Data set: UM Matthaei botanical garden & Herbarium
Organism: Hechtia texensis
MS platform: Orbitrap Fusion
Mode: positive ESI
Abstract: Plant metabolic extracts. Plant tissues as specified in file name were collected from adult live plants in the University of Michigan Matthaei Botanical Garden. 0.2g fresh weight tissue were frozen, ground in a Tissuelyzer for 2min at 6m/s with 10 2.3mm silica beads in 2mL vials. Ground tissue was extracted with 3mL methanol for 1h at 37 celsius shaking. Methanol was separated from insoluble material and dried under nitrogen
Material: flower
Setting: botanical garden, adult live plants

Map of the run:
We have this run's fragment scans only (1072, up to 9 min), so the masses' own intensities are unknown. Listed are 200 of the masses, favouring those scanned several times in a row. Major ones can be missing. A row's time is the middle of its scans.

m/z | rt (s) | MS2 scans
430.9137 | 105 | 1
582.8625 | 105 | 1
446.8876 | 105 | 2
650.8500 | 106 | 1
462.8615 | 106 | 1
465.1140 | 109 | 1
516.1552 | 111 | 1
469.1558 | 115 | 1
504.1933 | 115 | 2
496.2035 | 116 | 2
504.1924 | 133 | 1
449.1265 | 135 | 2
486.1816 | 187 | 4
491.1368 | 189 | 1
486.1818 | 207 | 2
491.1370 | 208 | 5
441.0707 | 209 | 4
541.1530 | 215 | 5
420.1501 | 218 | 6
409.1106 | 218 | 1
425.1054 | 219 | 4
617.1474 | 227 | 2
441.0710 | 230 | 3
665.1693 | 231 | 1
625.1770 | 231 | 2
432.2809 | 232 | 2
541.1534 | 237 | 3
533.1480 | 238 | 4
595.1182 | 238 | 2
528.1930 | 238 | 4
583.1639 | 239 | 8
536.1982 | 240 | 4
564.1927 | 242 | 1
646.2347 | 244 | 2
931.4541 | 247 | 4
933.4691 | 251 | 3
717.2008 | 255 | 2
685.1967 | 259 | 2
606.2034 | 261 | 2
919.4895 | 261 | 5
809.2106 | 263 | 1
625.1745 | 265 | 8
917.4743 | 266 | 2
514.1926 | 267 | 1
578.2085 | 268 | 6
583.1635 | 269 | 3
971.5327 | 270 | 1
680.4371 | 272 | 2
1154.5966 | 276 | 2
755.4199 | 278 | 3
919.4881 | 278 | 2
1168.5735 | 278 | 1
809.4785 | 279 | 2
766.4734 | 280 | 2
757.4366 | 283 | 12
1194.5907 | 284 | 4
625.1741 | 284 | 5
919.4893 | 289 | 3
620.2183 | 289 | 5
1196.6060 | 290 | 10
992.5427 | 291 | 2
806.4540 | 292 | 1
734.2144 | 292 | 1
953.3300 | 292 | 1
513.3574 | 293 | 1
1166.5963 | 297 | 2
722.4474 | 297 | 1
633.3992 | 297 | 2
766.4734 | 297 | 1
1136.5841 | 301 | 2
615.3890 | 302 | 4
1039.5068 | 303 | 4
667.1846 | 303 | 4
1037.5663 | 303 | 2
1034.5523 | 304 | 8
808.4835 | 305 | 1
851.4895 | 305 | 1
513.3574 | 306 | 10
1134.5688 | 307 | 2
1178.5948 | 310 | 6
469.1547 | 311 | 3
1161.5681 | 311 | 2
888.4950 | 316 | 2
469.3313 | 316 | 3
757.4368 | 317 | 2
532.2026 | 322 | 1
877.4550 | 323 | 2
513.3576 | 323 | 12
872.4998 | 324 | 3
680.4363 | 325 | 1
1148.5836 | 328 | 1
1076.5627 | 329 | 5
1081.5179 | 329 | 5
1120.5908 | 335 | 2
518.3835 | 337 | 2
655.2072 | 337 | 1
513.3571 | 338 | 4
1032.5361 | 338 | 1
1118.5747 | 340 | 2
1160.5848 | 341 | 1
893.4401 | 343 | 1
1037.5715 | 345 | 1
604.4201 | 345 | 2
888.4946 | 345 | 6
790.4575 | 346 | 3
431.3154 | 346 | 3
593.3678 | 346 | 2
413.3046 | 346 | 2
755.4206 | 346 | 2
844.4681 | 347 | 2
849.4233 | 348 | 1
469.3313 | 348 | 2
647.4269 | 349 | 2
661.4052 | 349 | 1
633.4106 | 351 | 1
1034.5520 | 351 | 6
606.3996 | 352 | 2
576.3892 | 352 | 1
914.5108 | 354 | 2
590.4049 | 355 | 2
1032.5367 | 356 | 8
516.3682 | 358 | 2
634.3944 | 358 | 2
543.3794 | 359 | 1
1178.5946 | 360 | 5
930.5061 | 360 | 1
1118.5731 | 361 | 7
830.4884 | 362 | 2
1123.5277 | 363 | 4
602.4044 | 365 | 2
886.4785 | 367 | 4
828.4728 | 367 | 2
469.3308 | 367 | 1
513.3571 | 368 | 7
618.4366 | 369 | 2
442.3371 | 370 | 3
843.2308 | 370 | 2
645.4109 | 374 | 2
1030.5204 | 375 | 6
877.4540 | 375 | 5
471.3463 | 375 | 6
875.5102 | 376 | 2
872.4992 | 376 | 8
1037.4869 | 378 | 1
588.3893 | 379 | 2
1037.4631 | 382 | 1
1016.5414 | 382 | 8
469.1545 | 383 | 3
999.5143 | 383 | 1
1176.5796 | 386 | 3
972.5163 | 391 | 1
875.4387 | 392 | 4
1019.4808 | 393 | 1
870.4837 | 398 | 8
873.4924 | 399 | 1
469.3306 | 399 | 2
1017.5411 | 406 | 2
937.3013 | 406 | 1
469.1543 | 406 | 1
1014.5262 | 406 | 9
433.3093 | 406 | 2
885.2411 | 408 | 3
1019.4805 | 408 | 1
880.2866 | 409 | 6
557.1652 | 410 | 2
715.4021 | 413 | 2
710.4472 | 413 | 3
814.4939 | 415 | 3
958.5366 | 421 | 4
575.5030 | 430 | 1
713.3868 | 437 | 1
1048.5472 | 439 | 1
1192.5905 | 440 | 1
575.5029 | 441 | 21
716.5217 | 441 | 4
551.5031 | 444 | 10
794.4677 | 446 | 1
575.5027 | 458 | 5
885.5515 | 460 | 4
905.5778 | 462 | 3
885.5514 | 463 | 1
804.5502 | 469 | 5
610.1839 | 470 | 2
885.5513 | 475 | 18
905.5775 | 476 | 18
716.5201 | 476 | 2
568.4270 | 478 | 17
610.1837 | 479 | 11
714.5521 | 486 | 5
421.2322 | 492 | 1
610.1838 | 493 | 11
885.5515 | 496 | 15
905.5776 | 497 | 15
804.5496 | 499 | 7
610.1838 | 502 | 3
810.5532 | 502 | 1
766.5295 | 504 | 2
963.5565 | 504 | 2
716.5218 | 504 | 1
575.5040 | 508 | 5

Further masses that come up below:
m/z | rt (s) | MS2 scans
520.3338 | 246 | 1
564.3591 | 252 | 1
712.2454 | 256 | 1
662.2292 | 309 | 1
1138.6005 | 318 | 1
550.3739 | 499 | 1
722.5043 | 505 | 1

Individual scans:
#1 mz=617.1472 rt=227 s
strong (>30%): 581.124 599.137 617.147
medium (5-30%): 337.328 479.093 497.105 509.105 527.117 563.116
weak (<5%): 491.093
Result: Likely Vicenin 2, O=c1cc(-c2ccc(O)cc2)oc2c(C3OC(CO)C(O)C(O)C3O)c(O)c(C3OC(CO)C(O)C(O)C3O)c(O)c12 (C27H30O15, [M+Na]+). Likely class: Flavonoids.
Ranked candidates for C27H30O15 [M+Na]+:
Vicenin 2, O=c1cc(-c2ccc(O)cc2)oc2c(C3OC(CO)C(O)C(O)C3O)c(O)c(C3OC(CO)C(O)C(O)C3O)c(O)c12, p=0.83
O=c1c(-c2ccc(O)cc2)coc2c(C3OC(CO)C(O)C(O)C3O)c(O)c(C3OC(CO)C(O)C(O)C3O)c(O)c12, p=0.04
something else, p=0.13
Assigned peaks:
479.093 = C23H20NaO10+
497.105 = C23H22NaO11+
509.105 = C24H22NaO11+
599.137 = C27H28NaO14+ (loss of H2O)
617.147 = C27H30NaO15+ (precursor)

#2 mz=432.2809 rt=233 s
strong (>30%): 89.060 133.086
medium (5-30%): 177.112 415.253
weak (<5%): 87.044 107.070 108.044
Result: Likely Nonaethylene glycol, OCCOCCOCCOCCOCCOCCOCCOCCOCCO (C18H38O10, [M+NH4]+). Likely class: Organooxygen compounds.
Ranked candidates for C18H38O10 [M+NH4]+:
Nonaethylene glycol, OCCOCCOCCOCCOCCOCCOCCOCCOCCO, p=0.88
something else, p=0.12
Assigned peaks:
87.044 = C4H7O2+
89.060 = C4H9O2+
107.070 = C4H11O3+
133.086 = C6H13O3+
177.112 = C8H17O4+
415.253 = C18H39O10+ (loss of NH3)

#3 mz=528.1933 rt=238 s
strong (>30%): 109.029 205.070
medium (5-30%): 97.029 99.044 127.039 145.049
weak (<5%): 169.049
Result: [M+NH4]+ of C20H30O15; a weak lead is CC(=O)OCC1OC(OC2(COC(C)=O)OC(CO)C(O)C2O)C(OC(C)=O)C(OC(C)=O)C1O or something close to it.
Ranked candidates for C20H30O15 [M+NH4]+:
CC(=O)OCC1OC(OC2(COC(C)=O)OC(CO)C(O)C2O)C(OC(C)=O)C(OC(C)=O)C1O, p=0.22
CC(=O)OC1C(OC2(CO)OC(CO)C(OC(C)=O)C2OC(C)=O)OC(CO)C(O)C1OC(C)=O, p=0.05
CC(=O)OCC1OC(OC2OC(COC(C)=O)C(OC(C)=O)C(OC(C)=O)C2O)C(O)C(O)C1O, p=0.04
something else, p=0.69
Assigned peaks:
97.029 = C5H5O2+
99.044 = C5H7O2+
109.029 = C6H5O2+
145.049 = C6H9O4+
169.049 = C8H9O4+
205.070 = C8H13O6+

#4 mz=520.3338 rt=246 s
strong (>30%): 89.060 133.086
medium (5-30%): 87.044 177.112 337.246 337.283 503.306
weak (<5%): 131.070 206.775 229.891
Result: Putatively undecaethylene glycol (C22H46O12, [M+NH4]+): OCCOCCOCCOCCOCCOCCOCCOCCOCCOCCOCCO Regioisomers cannot be ruled out by MS2. Belongs to Organic oxygen compounds > Organooxygen compounds.
Assigned peaks:
87.044 = C4H7O2+
89.060 = C4H9O2+
131.070 = C6H11O3+
133.086 = C6H13O3+
177.112 = C8H17O4+
503.306 = C22H47O12+ (loss of NH3)

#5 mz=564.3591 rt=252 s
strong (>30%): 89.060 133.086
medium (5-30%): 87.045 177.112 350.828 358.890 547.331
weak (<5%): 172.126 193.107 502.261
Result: Tentative: dodecaethylene glycol (C24H50O13, [M+NH4]+), OCCOCCOCCOCCOCCOCCOCCOCCOCCOCCOCCOCCO, or a close isomer. Belongs to Organic oxygen compounds > Organooxygen compounds.
Assigned peaks:
87.045 = C4H7O2+
89.060 = C4H9O2+
133.086 = C6H13O3+
177.112 = C8H17O4+
547.331 = C24H51O13+ (loss of NH3)

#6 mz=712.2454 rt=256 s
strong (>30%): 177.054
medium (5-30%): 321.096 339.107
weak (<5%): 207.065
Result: [M+NH4]+ of C32H38O17; a weak lead is COc1cc(C=CC(=O)OCC2OC(CO)(OC3OC(CO)C(O)C(O)C3OC(=O)C=Cc3ccc(O)c(OC)c3)C(O)C2O)ccc1O or something close to it. Likely class: Cinnamic acids and derivatives.
Assigned peaks:
177.054 = C10H9O3+
207.065 = C11H11O4+
321.096 = C16H17O7+
339.107 = C16H19O8+

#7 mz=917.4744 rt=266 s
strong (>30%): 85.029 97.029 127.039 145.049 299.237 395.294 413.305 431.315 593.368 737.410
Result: [M+H]+ of C45H72O19; a weak lead is CC1CCC2(OC1)OC1CC3C4CCC5CC(OC6OC(CO)C(OC7OC(CO)C(OC8OC(CO)C(O)C(O)C8O)C(O)C7O)C(O)C6O)CCC5(C)C4CC(=O)C3(C)C1C2C or something close to it.
Assigned peaks:
85.029 = C4H5O2+
97.029 = C5H5O2+
145.049 = C6H9O4+
299.237 = C21H31O+
395.294 = C27H39O2+
413.305 = C27H41O3+
431.315 = C27H43O4+
593.368 = C33H53O9+
737.410 = C39H61O13+

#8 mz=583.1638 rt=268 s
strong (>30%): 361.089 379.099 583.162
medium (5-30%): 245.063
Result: [M+Na]+ of C24H32O15; a weak lead is COc1cc(C=CC(=O)OC2C(O)C(CO)OC2(CO)OC2OC(COC(C)=O)C(O)C(O)C2O)ccc1O or something close to it. Likely class: Cinnamic acids and derivatives.
Ranked candidates for C24H32O15 [M+Na]+:
COc1cc(C=CC(=O)OC2C(O)C(CO)OC2(CO)OC2OC(COC(C)=O)C(O)C(O)C2O)ccc1O, p=0.18
COc1cc(C=CC(=O)OCC2OC(CO)(OC3OC(COC(C)=O)C(O)C(O)C3O)C(O)C2O)ccc1O, p=0.09
COc1cc(C=CC(=O)OC2C(O)C(CO)OC2(CO)OC2OC(CO)C(O)C(O)C2OC(C)=O)ccc1O (in silico), p=0.06
something else, p=0.67
Assigned peaks:
245.063 = C8H14NaO7+
361.089 = C16H18NaO8+
379.099 = C16H20NaO9+
583.162 = C24H32NaO15+ (precursor)

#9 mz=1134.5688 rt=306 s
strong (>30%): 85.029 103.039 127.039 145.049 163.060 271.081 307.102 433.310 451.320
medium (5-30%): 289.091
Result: [M+NH4]+ of C54H84O24; a weak lead is CC1(C)CCC2(C(=O)OC3OC(COC4OC(CO)C(O)C(O)C4O)C(O)C(OC4OC(COC(=O)CC(C)(O)CC(=O)O)C(O)C(O)C4O)C3O)CCC3(C)C(=CCC4C5(C)CCC(O)C(C)(C(=O)O)C5CCC43C)C2C1 or something close to it.
Ranked candidates for C54H84O24 [M+NH4]+:
CC1(C)CCC2(C(=O)OC3OC(COC4OC(CO)C(O)C(O)C4O)C(O)C(OC4OC(COC(=O)CC(C)(O)CC(=O)O)C(O)C(O)C4O)C3O)CCC3(C)C(=CCC4C5(C)CCC(O)C(C)(C(=O)O)C5CCC43C)C2C1, p=0.17
CC1(C)CCC2(C(=O)OC3OC(COC4OC(COC(=O)CC(C)(O)CC(=O)O)C(O)C(O)C4O)C(O)C(OC4OC(CO)C(O)C(O)C4O)C3O)CCC3(C)C(=CCC4C5(C)CCC(O)C(C)(C(=O)O)C5CCC43C)C2C1, p=0.06
CC1(C)CCC2(C(=O)OC3OC(COC4OC(COC(=O)CC(C)(O)CC(=O)O)C(O)C(O)C4O)C(O)C(O)C3O)CCC3(C)C(=CCC4C5(C)CCC(OC6OC(CO)C(O)C(O)C6O)C(C)(C(=O)O)C5CCC43C)C2C1, p=0.04
something else, p=0.73
Assigned peaks:
85.029 = C4H5O2+
103.039 = C4H7O3+
145.049 = C6H9O4+
163.060 = C6H11O5+
271.081 = C12H15O7+
289.091 = C12H17O8+
307.102 = C12H19O9+
433.310 = C30H41O2+
451.320 = C30H43O3+

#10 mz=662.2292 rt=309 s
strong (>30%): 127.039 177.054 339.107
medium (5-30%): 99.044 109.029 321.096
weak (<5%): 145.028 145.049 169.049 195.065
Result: [M+NH4]+ of C28H36O17; a weak lead is COc1cc(C=CC(=O)OC2C(O)C(CO)OC2(COC(C)=O)OC2OC(COC(C)=O)C(O)C(O)C2OC(C)=O)ccc1O or something close to it. Likely class: Carboxylic acids and derivatives.
Assigned peaks:
99.044 = C5H7O2+
109.029 = C6H5O2+
177.054 = C10H9O3+
195.065 = C10H11O4+
321.096 = C16H17O7+
339.107 = C16H19O8+

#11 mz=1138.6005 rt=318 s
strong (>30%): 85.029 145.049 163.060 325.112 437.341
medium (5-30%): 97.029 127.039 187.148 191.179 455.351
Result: [M+NH4]+ of C54H88O24; a weak lead is CC1(C)CCC2(C(=O)OC3OC(CO)C(O)C(O)C3O)C(O)CC3(C)C(=CCC4C5(C)CCC(OC6OC(CO)C(O)C(OC7OC(CO)C(O)C(OC8OC(CO)C(O)C(O)C8O)C7O)C6O)C(C)(C)C5CCC43C)C2C1 or something close to it. Likely class: Prenol lipids.
Assigned peaks:
85.029 = C4H5O2+
97.029 = C5H5O2+
145.049 = C6H9O4+
163.060 = C6H11O5+
187.148 = C14H19+
191.179 = C14H23+
325.112 = C12H21O10+
437.341 = C30H45O2+
455.351 = C30H47O3+

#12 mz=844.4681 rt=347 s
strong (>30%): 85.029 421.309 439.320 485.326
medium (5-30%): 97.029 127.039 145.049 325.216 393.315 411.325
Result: [M+NH4]+ of C42H66O16; a weak lead is CC1CCC2(C(=O)OC3OC(COC4OC(CO)C(O)C(O)C4O)C(O)C(O)C3O)CCC3(C)C(=CCC4C5(C)CCC(O)C(C)(C(=O)O)C5CCC43C)C2C1(C)O or something close to it. Likely class: Prenol lipids.
Assigned peaks:
85.029 = C4H5O2+
97.029 = C5H5O2+
145.049 = C6H9O4+
325.216 = C22H29O2+
393.315 = C28H41O+
411.325 = C28H43O2+
421.309 = C29H41O2+
439.320 = C29H43O3+
485.326 = C30H45O5+

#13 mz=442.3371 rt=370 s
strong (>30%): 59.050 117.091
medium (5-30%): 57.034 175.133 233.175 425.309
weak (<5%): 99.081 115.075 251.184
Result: Likely PPG (7), CC(O)COC(C)COC(C)COC(C)COC(C)COC(C)COC(C)CO (C21H44O8, [M+NH4]+). Likely class: Organooxygen compounds.
Ranked candidates for C21H44O8 [M+NH4]+:
PPG (7), CC(O)COC(C)COC(C)COC(C)COC(C)COC(C)COC(C)CO, p=0.86
CC(O)COCC(C)OCC(C)OCC(C)OCC(C)OCC(C)OCC(C)O, p=0.03
something else, p=0.11
Assigned peaks:
57.034 = C3H5O+
59.050 = C3H7O+
99.081 = C6H11O+
117.091 = C6H13O2+
175.133 = C9H19O3+
233.175 = C12H25O4+
425.309 = C21H45O8+ (loss of NH3)

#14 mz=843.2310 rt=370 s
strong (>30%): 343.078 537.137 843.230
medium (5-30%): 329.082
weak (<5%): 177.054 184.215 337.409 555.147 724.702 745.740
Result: Smiglaside C (Not validated), COc1cc(C=CC(=O)OCC2OC(CO)(OC3OC(COC(C)=O)C(OC(C)=O)C(O)C3OC(C)=O)C(OC(=O)C=Cc3ccc(O)c(OC)c3)C2O)ccc1O or a close isomer (C38H44O20, [M+Na]+). Likely class: Carboxylic acids and derivatives.
Ranked candidates for C38H44O20 [M+Na]+:
Smiglaside C (Not validated), COc1cc(C=CC(=O)OCC2OC(CO)(OC3OC(COC(C)=O)C(OC(C)=O)C(O)C3OC(C)=O)C(OC(=O)C=Cc3ccc(O)c(OC)c3)C2O)ccc1O, p=0.41
COc1cc(C=CC(=O)OCC2OC(COC(C)=O)(OC3OC(COC(C)=O)C(O)C(O)C3OC(C)=O)C(OC(=O)C=Cc3ccc(O)c(OC)c3)C2O)ccc1O, p=0.04
something else, p=0.55
Assigned peaks:
177.054 = C10H9O3+
329.082 = C21H13O4+
343.078 = C16H16NaO7+
555.147 = C26H28NaO12+
843.230 = C38H44NaO20+ (precursor)

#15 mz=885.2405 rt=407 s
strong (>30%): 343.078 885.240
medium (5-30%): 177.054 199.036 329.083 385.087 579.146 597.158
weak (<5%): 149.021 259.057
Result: COc1cc(C=CC(=O)OCC2OC(COC(C)=O)(OC3OC(COC(C)=O)C(OC(C)=O)C(O)C3OC(C)=O)C(OC(=O)C=Cc3ccc(O)c(OC)c3)C2O)ccc1O or a close isomer (C40H46O21, [M+Na]+). Likely class: Carboxylic acids and derivatives.
Ranked candidates for C40H46O21 [M+Na]+:
COc1cc(C=CC(=O)OCC2OC(COC(C)=O)(OC3OC(COC(C)=O)C(OC(C)=O)C(O)C3OC(C)=O)C(OC(=O)C=Cc3ccc(O)c(OC)c3)C2O)ccc1O, p=0.17
COc1cc(C=CC(=O)OCC2OC(COC(C)=O)(OC3OC(COC(C)=O)C(O)C(OC(C)=O)C3OC(C)=O)C(OC(=O)C=Cc3ccc(O)c(OC)c3)C2O)ccc1O, p=0.10
COc1cc(C=CC(=O)OCC2OC(COC(C)=O)(OC3OC(COC(C)=O)C(OC(C)=O)C(OC(C)=O)C3O)C(OC(=O)C=Cc3ccc(O)c(OC)c3)C2O)ccc1O, p=0.06
COc1cc(C=CC(=O)OCC2OC(CO)(OC3OC(COC(C)=O)C(OC(C)=O)C(O)C3OC(C)=O)C(OC(=O)C=Cc3ccc(OC(C)=O)c(OC)c3)C2O)ccc1O (in silico), p=0.04
something else, p=0.63
Assigned peaks:
149.021 = C6H6NaO3+
177.054 = C10H9O3+
199.036 = C10H8NaO3+
259.057 = C12H12NaO5+
329.083 = C12H18NaO9+
343.078 = C16H16NaO7+
579.146 = C28H28NaO12+
885.240 = C40H46NaO21+ (precursor)

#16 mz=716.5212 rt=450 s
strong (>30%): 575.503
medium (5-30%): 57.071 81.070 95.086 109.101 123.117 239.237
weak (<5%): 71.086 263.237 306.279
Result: Fragments are those of a phosphatidylethanolamine. Mass fits PE 34:2, C39H74NO8P, as [M+H]+.
Assigned peaks:
57.071 = C4H9+
81.070 = C6H9+
95.086 = C7H11+
109.101 = C8H13+
123.117 = C9H15+
239.237 = C16H31O+
263.237 = C18H31O+
306.279 = C20H36NO+
575.503 = C37H67O4+

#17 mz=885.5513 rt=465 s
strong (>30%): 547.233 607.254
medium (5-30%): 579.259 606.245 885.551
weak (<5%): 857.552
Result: [M+H]+ of C55H72N4O6; a weak lead is Pheophytin-b, C=Cc1c(C)c2cc3nc(c4c5[nH]c(cc6nc(cc1[nH]2)C(C=O)=C6CC)c(C)c5C(=O)C4C(=O)OC)C(CCC(=O)OCC=C(C)CCCC(C)CCCC(C)CCCC(C)C)C3C or something close to it. Likely class: Tetrapyrroles and derivatives.
Assigned peaks:
547.233 = C33H31N4O4+
579.259 = C34H35N4O5+
606.245 = C35H34N4O6+•
607.254 = C35H35N4O6+
885.551 = C55H73N4O6+ (precursor)

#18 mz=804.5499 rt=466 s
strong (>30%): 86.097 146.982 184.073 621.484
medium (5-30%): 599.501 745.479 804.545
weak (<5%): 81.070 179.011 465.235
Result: [M+H]+ of PC 38:7, C46H78NO8P.
Assigned peaks:
86.097 = C5H12N+
179.011 = C5H8O5P+
184.073 = C5H15NO4P+
599.501 = C39H67O4+
621.484 = C34H70O7P+
745.479 = C43H70O8P+ (loss of C3H9N)
804.545 = C46H79NO8P+ (precursor)

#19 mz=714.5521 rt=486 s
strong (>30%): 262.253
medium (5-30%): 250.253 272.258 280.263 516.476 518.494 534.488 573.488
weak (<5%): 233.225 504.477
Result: Tentatively the lipid HexCer 34:2;O3 (C40H75NO9, [M+H]+).
Assigned peaks:
250.253 = C17H32N+
262.253 = C18H32N+
272.258 = C16H34NO2+
280.263 = C18H34NO+
516.476 = C34H62NO2+
518.494 = C34H64NO2+
534.488 = C34H64NO3+
573.488 = C37H65O4+

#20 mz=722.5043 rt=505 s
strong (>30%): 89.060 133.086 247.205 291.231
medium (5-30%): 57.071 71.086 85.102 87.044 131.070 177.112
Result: [M+NH4]+ of C37H68O12; a weak lead is CCCCCCCCCc1ccc(OCCOCCOCCOCCOCCOCCOCCOCCOCCOCCOCCO)cc1 or something close to it.
Ranked candidates for C37H68O12 [M+NH4]+:
CCCCCCCCCc1ccc(OCCOCCOCCOCCOCCOCCOCCOCCOCCOCCOCCO)cc1, p=0.37
CCCCCCC(C)(C)c1ccc(OCCOCCOCCOCCOCCOCCOCCOCCOCCOCCOCCO)cc1, p=0.11
CCC(C)CCC(CC)c1ccc(OCCOCCOCCOCCOCCOCCOCCOCCOCCOCCOCCO)cc1, p=0.06
something else, p=0.46
Assigned peaks:
57.071 = C4H9+
71.086 = C5H11+
85.102 = C6H13+
87.044 = C4H7O2+
89.060 = C4H9O2+
131.070 = C6H11O3+
133.086 = C6H13O3+
177.112 = C8H17O4+
247.205 = C17H27O+
291.231 = C19H31O2+

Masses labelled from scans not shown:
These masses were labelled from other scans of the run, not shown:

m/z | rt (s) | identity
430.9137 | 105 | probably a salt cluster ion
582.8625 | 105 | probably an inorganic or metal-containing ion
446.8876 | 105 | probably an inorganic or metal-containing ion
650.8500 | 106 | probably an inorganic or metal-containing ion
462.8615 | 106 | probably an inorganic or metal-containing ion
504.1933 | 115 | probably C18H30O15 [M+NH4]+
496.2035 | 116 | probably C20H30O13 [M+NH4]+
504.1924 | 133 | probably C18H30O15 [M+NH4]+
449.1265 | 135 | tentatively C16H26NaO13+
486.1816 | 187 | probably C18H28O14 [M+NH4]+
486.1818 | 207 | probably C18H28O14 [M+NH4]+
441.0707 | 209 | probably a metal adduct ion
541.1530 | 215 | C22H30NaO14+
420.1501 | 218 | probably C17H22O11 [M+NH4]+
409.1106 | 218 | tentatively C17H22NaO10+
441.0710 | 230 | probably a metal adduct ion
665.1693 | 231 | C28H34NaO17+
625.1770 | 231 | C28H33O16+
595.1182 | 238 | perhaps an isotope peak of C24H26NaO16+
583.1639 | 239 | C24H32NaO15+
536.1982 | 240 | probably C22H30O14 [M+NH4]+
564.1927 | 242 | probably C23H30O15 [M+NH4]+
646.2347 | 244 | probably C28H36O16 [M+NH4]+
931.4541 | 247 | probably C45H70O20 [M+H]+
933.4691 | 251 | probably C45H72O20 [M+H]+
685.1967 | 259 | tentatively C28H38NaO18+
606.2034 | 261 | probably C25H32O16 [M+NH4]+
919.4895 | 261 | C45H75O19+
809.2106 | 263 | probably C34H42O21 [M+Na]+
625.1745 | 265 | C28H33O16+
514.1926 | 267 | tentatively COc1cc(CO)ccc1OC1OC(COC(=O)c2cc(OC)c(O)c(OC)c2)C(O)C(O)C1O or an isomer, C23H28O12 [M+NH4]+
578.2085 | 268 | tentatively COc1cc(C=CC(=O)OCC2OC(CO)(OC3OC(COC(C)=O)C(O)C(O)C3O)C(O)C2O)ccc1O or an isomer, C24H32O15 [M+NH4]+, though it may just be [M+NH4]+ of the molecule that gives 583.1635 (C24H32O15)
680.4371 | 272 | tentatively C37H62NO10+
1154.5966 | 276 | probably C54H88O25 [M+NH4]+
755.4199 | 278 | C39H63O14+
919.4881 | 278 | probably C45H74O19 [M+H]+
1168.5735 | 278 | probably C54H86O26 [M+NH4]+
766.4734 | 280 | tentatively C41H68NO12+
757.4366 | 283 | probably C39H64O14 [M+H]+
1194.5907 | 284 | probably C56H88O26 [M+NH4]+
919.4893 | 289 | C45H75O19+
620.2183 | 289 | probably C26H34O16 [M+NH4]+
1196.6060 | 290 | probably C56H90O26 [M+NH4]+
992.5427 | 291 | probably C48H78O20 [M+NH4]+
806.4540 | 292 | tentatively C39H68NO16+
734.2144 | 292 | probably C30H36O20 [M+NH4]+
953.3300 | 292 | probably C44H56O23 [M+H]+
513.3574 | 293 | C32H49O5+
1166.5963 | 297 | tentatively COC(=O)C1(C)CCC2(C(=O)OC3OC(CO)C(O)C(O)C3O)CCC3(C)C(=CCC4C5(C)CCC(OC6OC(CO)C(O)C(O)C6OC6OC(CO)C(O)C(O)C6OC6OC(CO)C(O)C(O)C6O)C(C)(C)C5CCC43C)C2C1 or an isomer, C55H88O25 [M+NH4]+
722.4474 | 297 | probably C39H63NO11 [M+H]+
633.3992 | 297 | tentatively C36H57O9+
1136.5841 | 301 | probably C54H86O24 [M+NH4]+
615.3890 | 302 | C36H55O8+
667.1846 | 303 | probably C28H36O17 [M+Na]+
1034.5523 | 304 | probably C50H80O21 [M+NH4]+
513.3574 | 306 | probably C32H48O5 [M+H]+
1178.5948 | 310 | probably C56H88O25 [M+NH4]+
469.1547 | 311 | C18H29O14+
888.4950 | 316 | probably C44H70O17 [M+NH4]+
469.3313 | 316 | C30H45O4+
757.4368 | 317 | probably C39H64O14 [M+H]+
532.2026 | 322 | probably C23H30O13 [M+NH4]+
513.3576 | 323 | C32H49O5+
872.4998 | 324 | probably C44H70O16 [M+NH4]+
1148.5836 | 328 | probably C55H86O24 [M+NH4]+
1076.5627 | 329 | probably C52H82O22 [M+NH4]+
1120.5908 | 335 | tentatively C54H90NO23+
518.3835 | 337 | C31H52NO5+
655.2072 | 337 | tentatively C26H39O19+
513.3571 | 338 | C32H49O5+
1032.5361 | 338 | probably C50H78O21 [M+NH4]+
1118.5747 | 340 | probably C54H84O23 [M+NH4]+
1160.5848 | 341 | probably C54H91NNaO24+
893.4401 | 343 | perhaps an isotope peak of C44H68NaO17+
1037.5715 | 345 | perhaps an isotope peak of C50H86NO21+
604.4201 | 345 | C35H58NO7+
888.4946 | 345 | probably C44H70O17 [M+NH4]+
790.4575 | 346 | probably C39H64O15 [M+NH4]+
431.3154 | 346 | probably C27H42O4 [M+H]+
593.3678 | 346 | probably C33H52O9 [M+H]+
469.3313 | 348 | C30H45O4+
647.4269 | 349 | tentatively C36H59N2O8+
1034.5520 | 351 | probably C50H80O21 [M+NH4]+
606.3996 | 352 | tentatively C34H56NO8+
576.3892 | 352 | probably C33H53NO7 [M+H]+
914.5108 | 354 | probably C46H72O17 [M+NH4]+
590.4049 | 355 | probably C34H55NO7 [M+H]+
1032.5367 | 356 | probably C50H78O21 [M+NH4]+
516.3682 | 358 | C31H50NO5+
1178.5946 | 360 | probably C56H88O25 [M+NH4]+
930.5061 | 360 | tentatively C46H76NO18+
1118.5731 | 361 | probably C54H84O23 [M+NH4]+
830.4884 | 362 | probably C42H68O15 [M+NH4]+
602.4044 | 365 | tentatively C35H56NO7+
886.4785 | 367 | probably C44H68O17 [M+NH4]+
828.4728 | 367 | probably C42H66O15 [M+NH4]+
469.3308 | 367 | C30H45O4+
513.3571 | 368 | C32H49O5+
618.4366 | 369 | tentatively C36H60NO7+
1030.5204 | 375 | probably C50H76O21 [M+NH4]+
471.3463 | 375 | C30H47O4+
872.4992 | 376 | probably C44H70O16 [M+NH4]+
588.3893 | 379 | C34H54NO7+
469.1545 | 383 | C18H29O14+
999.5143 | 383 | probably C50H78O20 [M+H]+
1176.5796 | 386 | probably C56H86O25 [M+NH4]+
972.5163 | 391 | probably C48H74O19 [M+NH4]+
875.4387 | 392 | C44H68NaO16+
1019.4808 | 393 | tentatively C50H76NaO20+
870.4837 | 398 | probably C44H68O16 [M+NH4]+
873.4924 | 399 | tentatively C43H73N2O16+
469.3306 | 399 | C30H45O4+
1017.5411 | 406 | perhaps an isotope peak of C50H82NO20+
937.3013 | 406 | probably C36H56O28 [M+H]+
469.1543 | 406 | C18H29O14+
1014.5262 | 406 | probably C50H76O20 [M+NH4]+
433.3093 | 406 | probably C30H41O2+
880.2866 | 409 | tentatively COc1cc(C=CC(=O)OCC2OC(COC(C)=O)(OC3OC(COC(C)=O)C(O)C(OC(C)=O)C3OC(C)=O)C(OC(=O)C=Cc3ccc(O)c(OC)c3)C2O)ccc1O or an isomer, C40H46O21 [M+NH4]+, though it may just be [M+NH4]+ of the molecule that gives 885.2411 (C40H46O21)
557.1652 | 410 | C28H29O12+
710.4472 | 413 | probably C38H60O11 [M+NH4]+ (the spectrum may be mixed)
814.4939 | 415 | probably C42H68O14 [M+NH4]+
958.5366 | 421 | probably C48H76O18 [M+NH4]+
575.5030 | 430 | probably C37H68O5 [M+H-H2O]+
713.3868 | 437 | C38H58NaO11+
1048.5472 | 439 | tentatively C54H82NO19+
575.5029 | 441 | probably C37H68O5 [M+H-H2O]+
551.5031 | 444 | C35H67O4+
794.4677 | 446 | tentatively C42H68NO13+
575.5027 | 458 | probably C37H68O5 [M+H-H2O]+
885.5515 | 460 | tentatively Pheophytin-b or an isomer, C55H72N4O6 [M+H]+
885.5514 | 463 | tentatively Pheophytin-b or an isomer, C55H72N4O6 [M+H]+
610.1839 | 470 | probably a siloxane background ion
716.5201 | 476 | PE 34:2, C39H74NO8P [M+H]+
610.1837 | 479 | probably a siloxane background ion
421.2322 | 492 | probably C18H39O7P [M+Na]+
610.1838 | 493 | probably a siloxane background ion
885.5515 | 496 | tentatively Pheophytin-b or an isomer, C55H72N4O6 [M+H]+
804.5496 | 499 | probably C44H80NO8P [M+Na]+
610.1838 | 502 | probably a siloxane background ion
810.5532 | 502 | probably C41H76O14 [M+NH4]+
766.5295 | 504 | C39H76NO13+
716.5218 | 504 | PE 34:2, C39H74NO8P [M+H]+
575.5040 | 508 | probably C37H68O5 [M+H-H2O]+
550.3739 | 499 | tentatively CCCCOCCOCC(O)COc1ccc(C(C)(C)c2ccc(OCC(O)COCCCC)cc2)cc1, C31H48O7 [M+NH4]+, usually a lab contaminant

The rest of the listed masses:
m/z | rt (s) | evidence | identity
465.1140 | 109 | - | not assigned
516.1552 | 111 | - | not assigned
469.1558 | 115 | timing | probably [M+H-H2O]+ of the molecule that gives 504.1933 (C18H30O15)
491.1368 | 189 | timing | probably [M+Na]+ of the molecule that gives 486.1816 (C18H28O14)
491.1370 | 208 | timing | probably [M+Na]+ of the molecule that gives 486.1818 (C18H28O14)
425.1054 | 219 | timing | probably [M+Na]+ of the molecule that gives 420.1501 (C17H22O11)
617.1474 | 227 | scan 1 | likely Vicenin 2, C27H30O15 [M+Na]+
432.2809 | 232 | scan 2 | likely Nonaethylene glycol, C18H38O10 [M+NH4]+, usually a lab contaminant
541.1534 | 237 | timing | probably [M+Na]+ of the molecule that gives 536.1982 (C22H30O14)
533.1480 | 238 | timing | probably [M+Na]+ of the molecule that gives 528.1930 (C20H30O15)
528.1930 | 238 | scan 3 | tentatively CC(=O)OCC1OC(OC2(COC(C)=O)OC(CO)C(O)C2O)C(OC(C)=O)C(OC(C)=O)C1O or an isomer, C20H30O15 [M+NH4]+
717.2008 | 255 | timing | probably [M+Na]+ of the molecule that gives 712.2454 (C32H38O17)
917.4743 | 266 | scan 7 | tentatively CC1CCC2(OC1)OC1CC3C4CCC5CC(OC6OC(CO)C(OC7OC(CO)C(OC8OC(CO)C(O)C(O)C8O)C(O)C7O)C(O)C6O)CCC5(C)C4CC(=O)C3(C)C1C2C or an isomer, C45H72O19 [M+H]+
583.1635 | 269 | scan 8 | tentatively COc1cc(C=CC(=O)OC2C(O)C(CO)OC2(CO)OC2OC(COC(C)=O)C(O)C(O)C2O)ccc1O or an isomer, C24H32O15 [M+Na]+
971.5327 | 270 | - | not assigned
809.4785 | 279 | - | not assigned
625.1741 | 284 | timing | probably [M+Na]+ of the molecule that gives 620.2183 (C26H34O16)
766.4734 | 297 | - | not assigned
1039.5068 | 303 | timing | probably [M+Na]+ of the molecule that gives 1034.5523 (C50H80O21)
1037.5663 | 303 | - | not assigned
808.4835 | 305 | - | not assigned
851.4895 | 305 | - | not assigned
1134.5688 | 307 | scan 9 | tentatively CC1(C)CCC2(C(=O)OC3OC(COC4OC(CO)C(O)C(O)C4O)C(O)C(OC4OC(COC(=O)CC(C)(O)CC(=O)O)C(O)C(O)C4O)C3O)CCC3(C)C(=CCC4C5(C)CCC(O)C(C)(C(=O)O)C5CCC43C)C2C1 or an isomer, C54H84O24 [M+NH4]+
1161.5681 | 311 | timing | probably [M+H]+ of the molecule that gives 1178.5948 (C56H88O25)
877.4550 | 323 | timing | probably [M+Na]+ of the molecule that gives 872.4998 (C44H70O16)
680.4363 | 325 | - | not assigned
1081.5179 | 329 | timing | probably [M+Na]+ of the molecule that gives 1076.5627 (C52H82O22)
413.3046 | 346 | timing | probably [M+H-H2O]+ of the molecule that gives 431.3154 (C27H42O4)
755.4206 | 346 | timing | probably [M+H-H2O]+ of the molecule that gives 790.4575 (C39H64O15)
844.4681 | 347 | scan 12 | tentatively CC1CCC2(C(=O)OC3OC(COC4OC(CO)C(O)C(O)C4O)C(O)C(O)C3O)CCC3(C)C(=CCC4C5(C)CCC(O)C(C)(C(=O)O)C5CCC43C)C2C1(C)O or an isomer, C42H66O16 [M+NH4]+
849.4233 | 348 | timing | probably [M+Na]+ of the molecule that gives 844.4681 (C42H66O16)
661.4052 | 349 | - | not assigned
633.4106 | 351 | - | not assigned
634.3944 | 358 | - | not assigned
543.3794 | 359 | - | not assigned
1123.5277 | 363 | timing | probably [M+Na]+ of the molecule that gives 1118.5731 (C54H84O23)
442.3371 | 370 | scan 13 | likely PPG (7), C21H44O8 [M+NH4]+, usually a lab contaminant
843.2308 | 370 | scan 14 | Smiglaside C (Not validated) or an isomer, C38H44O20 [M+Na]+
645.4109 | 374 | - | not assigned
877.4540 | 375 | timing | probably [M+Na]+ of the molecule that gives 872.4992 (C44H70O16)
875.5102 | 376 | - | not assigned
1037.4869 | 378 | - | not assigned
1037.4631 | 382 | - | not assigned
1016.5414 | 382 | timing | probably [M+NH4]+ of the molecule that gives 999.5143 (C50H78O20)
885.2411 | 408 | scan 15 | COc1cc(C=CC(=O)OCC2OC(COC(C)=O)(OC3OC(COC(C)=O)C(OC(C)=O)C(O)C3OC(C)=O)C(OC(=O)C=Cc3ccc(O)c(OC)c3)C2O)ccc1O or an isomer, C40H46O21 [M+Na]+
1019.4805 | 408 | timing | probably [M+Na]+ of the molecule that gives 1014.5262 (C50H76O20)
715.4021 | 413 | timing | probably [M+Na]+ of the molecule that gives 710.4472 (C38H60O11)
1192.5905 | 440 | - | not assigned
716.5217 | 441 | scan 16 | PE 34:2, C39H74NO8P [M+H]+
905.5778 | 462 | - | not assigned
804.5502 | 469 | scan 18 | PC 38:7, C46H78NO8P [M+H]+
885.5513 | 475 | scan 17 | tentatively Pheophytin-b or an isomer, C55H72N4O6 [M+H]+
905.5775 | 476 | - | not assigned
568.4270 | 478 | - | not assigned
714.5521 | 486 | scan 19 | tentatively HexCer 34:2;O3, C40H75NO9 [M+H]+
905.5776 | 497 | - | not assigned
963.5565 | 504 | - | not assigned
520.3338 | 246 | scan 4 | putatively undecaethylene glycol, C22H46O12 [M+NH4]+, usually a lab contaminant
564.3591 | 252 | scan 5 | tentatively dodecaethylene glycol or an isomer, C24H50O13 [M+NH4]+, usually a lab contaminant
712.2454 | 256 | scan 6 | tentatively COc1cc(C=CC(=O)OCC2OC(CO)(OC3OC(CO)C(O)C(O)C3OC(=O)C=Cc3ccc(O)c(OC)c3)C(O)C2O)ccc1O or an isomer, C32H38O17 [M+NH4]+
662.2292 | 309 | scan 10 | tentatively COc1cc(C=CC(=O)OC2C(O)C(CO)OC2(COC(C)=O)OC2OC(COC(C)=O)C(O)C(O)C2OC(C)=O)ccc1O or an isomer, C28H36O17 [M+NH4]+
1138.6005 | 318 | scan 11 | tentatively CC1(C)CCC2(C(=O)OC3OC(CO)C(O)C(O)C3O)C(O)CC3(C)C(=CCC4C5(C)CCC(OC6OC(CO)C(O)C(OC7OC(CO)C(O)C(OC8OC(CO)C(O)C(O)C8O)C7O)C6O)C(C)(C)C5CCC43C)C2C1 or an isomer, C54H88O24 [M+NH4]+
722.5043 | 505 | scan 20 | tentatively CCCCCCCCCc1ccc(OCCOCCOCCOCCOCCOCCOCCOCCOCCOCCOCCO)cc1 or an isomer, C37H68O12 [M+NH4]+, usually a lab contaminant

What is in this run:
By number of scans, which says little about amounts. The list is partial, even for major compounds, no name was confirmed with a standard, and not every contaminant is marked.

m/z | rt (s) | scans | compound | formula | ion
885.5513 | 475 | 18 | tentatively Pheophytin-b or an isomer | C55H72N4O6 | [M+H]+
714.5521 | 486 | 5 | tentatively HexCer 34:2;O3 | C40H75NO9 | [M+H]+
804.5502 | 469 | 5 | PC 38:7 | C46H78NO8P | [M+H]+
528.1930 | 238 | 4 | tentatively CC(=O)OCC1OC(OC2(COC(C)=O)OC(CO)C(O)C2O)C(OC(C)=O)C(OC(C)=O)C1O or an isomer | C20H30O15 | [M+NH4]+
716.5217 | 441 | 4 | PE 34:2 | C39H74NO8P | [M+H]+
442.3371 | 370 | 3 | likely PPG (7), usually a lab contaminant | C21H44O8 | [M+NH4]+
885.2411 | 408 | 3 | COc1cc(C=CC(=O)OCC2OC(COC(C)=O)(OC3OC(COC(C)=O)C(OC(C)=O)C(O)C3OC(C)=O)C(OC(=O)C=Cc3ccc(O)c(OC)c3)C2O)ccc1O or an isomer | C40H46O21 | [M+Na]+
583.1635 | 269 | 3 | tentatively COc1cc(C=CC(=O)OC2C(O)C(CO)OC2(CO)OC2OC(COC(C)=O)C(O)C(O)C2O)ccc1O or an isomer | C24H32O15 | [M+Na]+
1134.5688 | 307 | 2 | tentatively CC1(C)CCC2(C(=O)OC3OC(COC4OC(CO)C(O)C(O)C4O)C(O)C(OC4OC(COC(=O)CC(C)(O)CC(=O)O)C(O)C(O)C4O)C3O)CCC3(C)C(=CCC4C5(C)CCC(O)C(C)(C(=O)O)C5CCC43C)C2C1 or an isomer | C54H84O24 | [M+NH4]+
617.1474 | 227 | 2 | likely Vicenin 2 | C27H30O15 | [M+Na]+
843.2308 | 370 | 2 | Smiglaside C (Not validated) or an isomer | C38H44O20 | [M+Na]+
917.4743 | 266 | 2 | tentatively CC1CCC2(OC1)OC1CC3C4CCC5CC(OC6OC(CO)C(OC7OC(CO)C(OC8OC(CO)C(O)C(O)C8O)C(O)C7O)C(O)C6O)CCC5(C)C4CC(=O)C3(C)C1C2C or an isomer | C45H72O19 | [M+H]+
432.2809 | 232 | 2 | likely Nonaethylene glycol, usually a lab contaminant | C18H38O10 | [M+NH4]+
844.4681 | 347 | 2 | tentatively CC1CCC2(C(=O)OC3OC(COC4OC(CO)C(O)C(O)C4O)C(O)C(O)C3O)CCC3(C)C(=CCC4C5(C)CCC(O)C(C)(C(=O)O)C5CCC43C)C2C1(C)O or an isomer | C42H66O16 | [M+NH4]+
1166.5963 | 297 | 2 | tentatively COC(=O)C1(C)CCC2(C(=O)OC3OC(CO)C(O)C(O)C3O)CCC3(C)C(=CCC4C5(C)CCC(OC6OC(CO)C(O)C(O)C6OC6OC(CO)C(O)C(O)C6OC6OC(CO)C(O)C(O)C6O)C(C)(C)C5CCC43C)C2C1 or an isomer | C55H88O25 | [M+NH4]+
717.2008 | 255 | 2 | tentatively COc1cc(C=CC(=O)OCC2OC(CO)(OC3OC(CO)C(O)C(O)C3OC(=O)C=Cc3ccc(O)c(OC)c3)C(O)C2O)ccc1O or an isomer | C32H38O17 | probably [M+Na]+
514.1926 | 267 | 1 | tentatively COc1cc(CO)ccc1OC1OC(COC(=O)c2cc(OC)c(O)c(OC)c2)C(O)C(O)C1O or an isomer | C23H28O12 | [M+NH4]+
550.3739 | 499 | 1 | tentatively CCCCOCCOCC(O)COc1ccc(C(C)(C)c2ccc(OCC(O)COCCCC)cc2)cc1, usually a lab contaminant | C31H48O7 | [M+NH4]+
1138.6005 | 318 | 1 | tentatively CC1(C)CCC2(C(=O)OC3OC(CO)C(O)C(O)C3O)C(O)CC3(C)C(=CCC4C5(C)CCC(OC6OC(CO)C(O)C(OC7OC(CO)C(O)C(OC8OC(CO)C(O)C(O)C8O)C7O)C6O)C(C)(C)C5CCC43C)C2C1 or an isomer | C54H88O24 | [M+NH4]+
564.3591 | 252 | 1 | tentatively dodecaethylene glycol or an isomer, usually a lab contaminant | C24H50O13 | [M+NH4]+
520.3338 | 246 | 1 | putatively undecaethylene glycol, usually a lab contaminant | C22H46O12 | [M+NH4]+
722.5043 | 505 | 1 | tentatively CCCCCCCCCc1ccc(OCCOCCOCCOCCOCCOCCOCCOCCOCCOCCOCCO)cc1 or an isomer, usually a lab contaminant | C37H68O12 | [M+NH4]+
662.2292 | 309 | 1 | tentatively COc1cc(C=CC(=O)OC2C(O)C(CO)OC2(COC(C)=O)OC2OC(COC(C)=O)C(O)C(O)C2OC(C)=O)ccc1O or an isomer | C28H36O17 | [M+NH4]+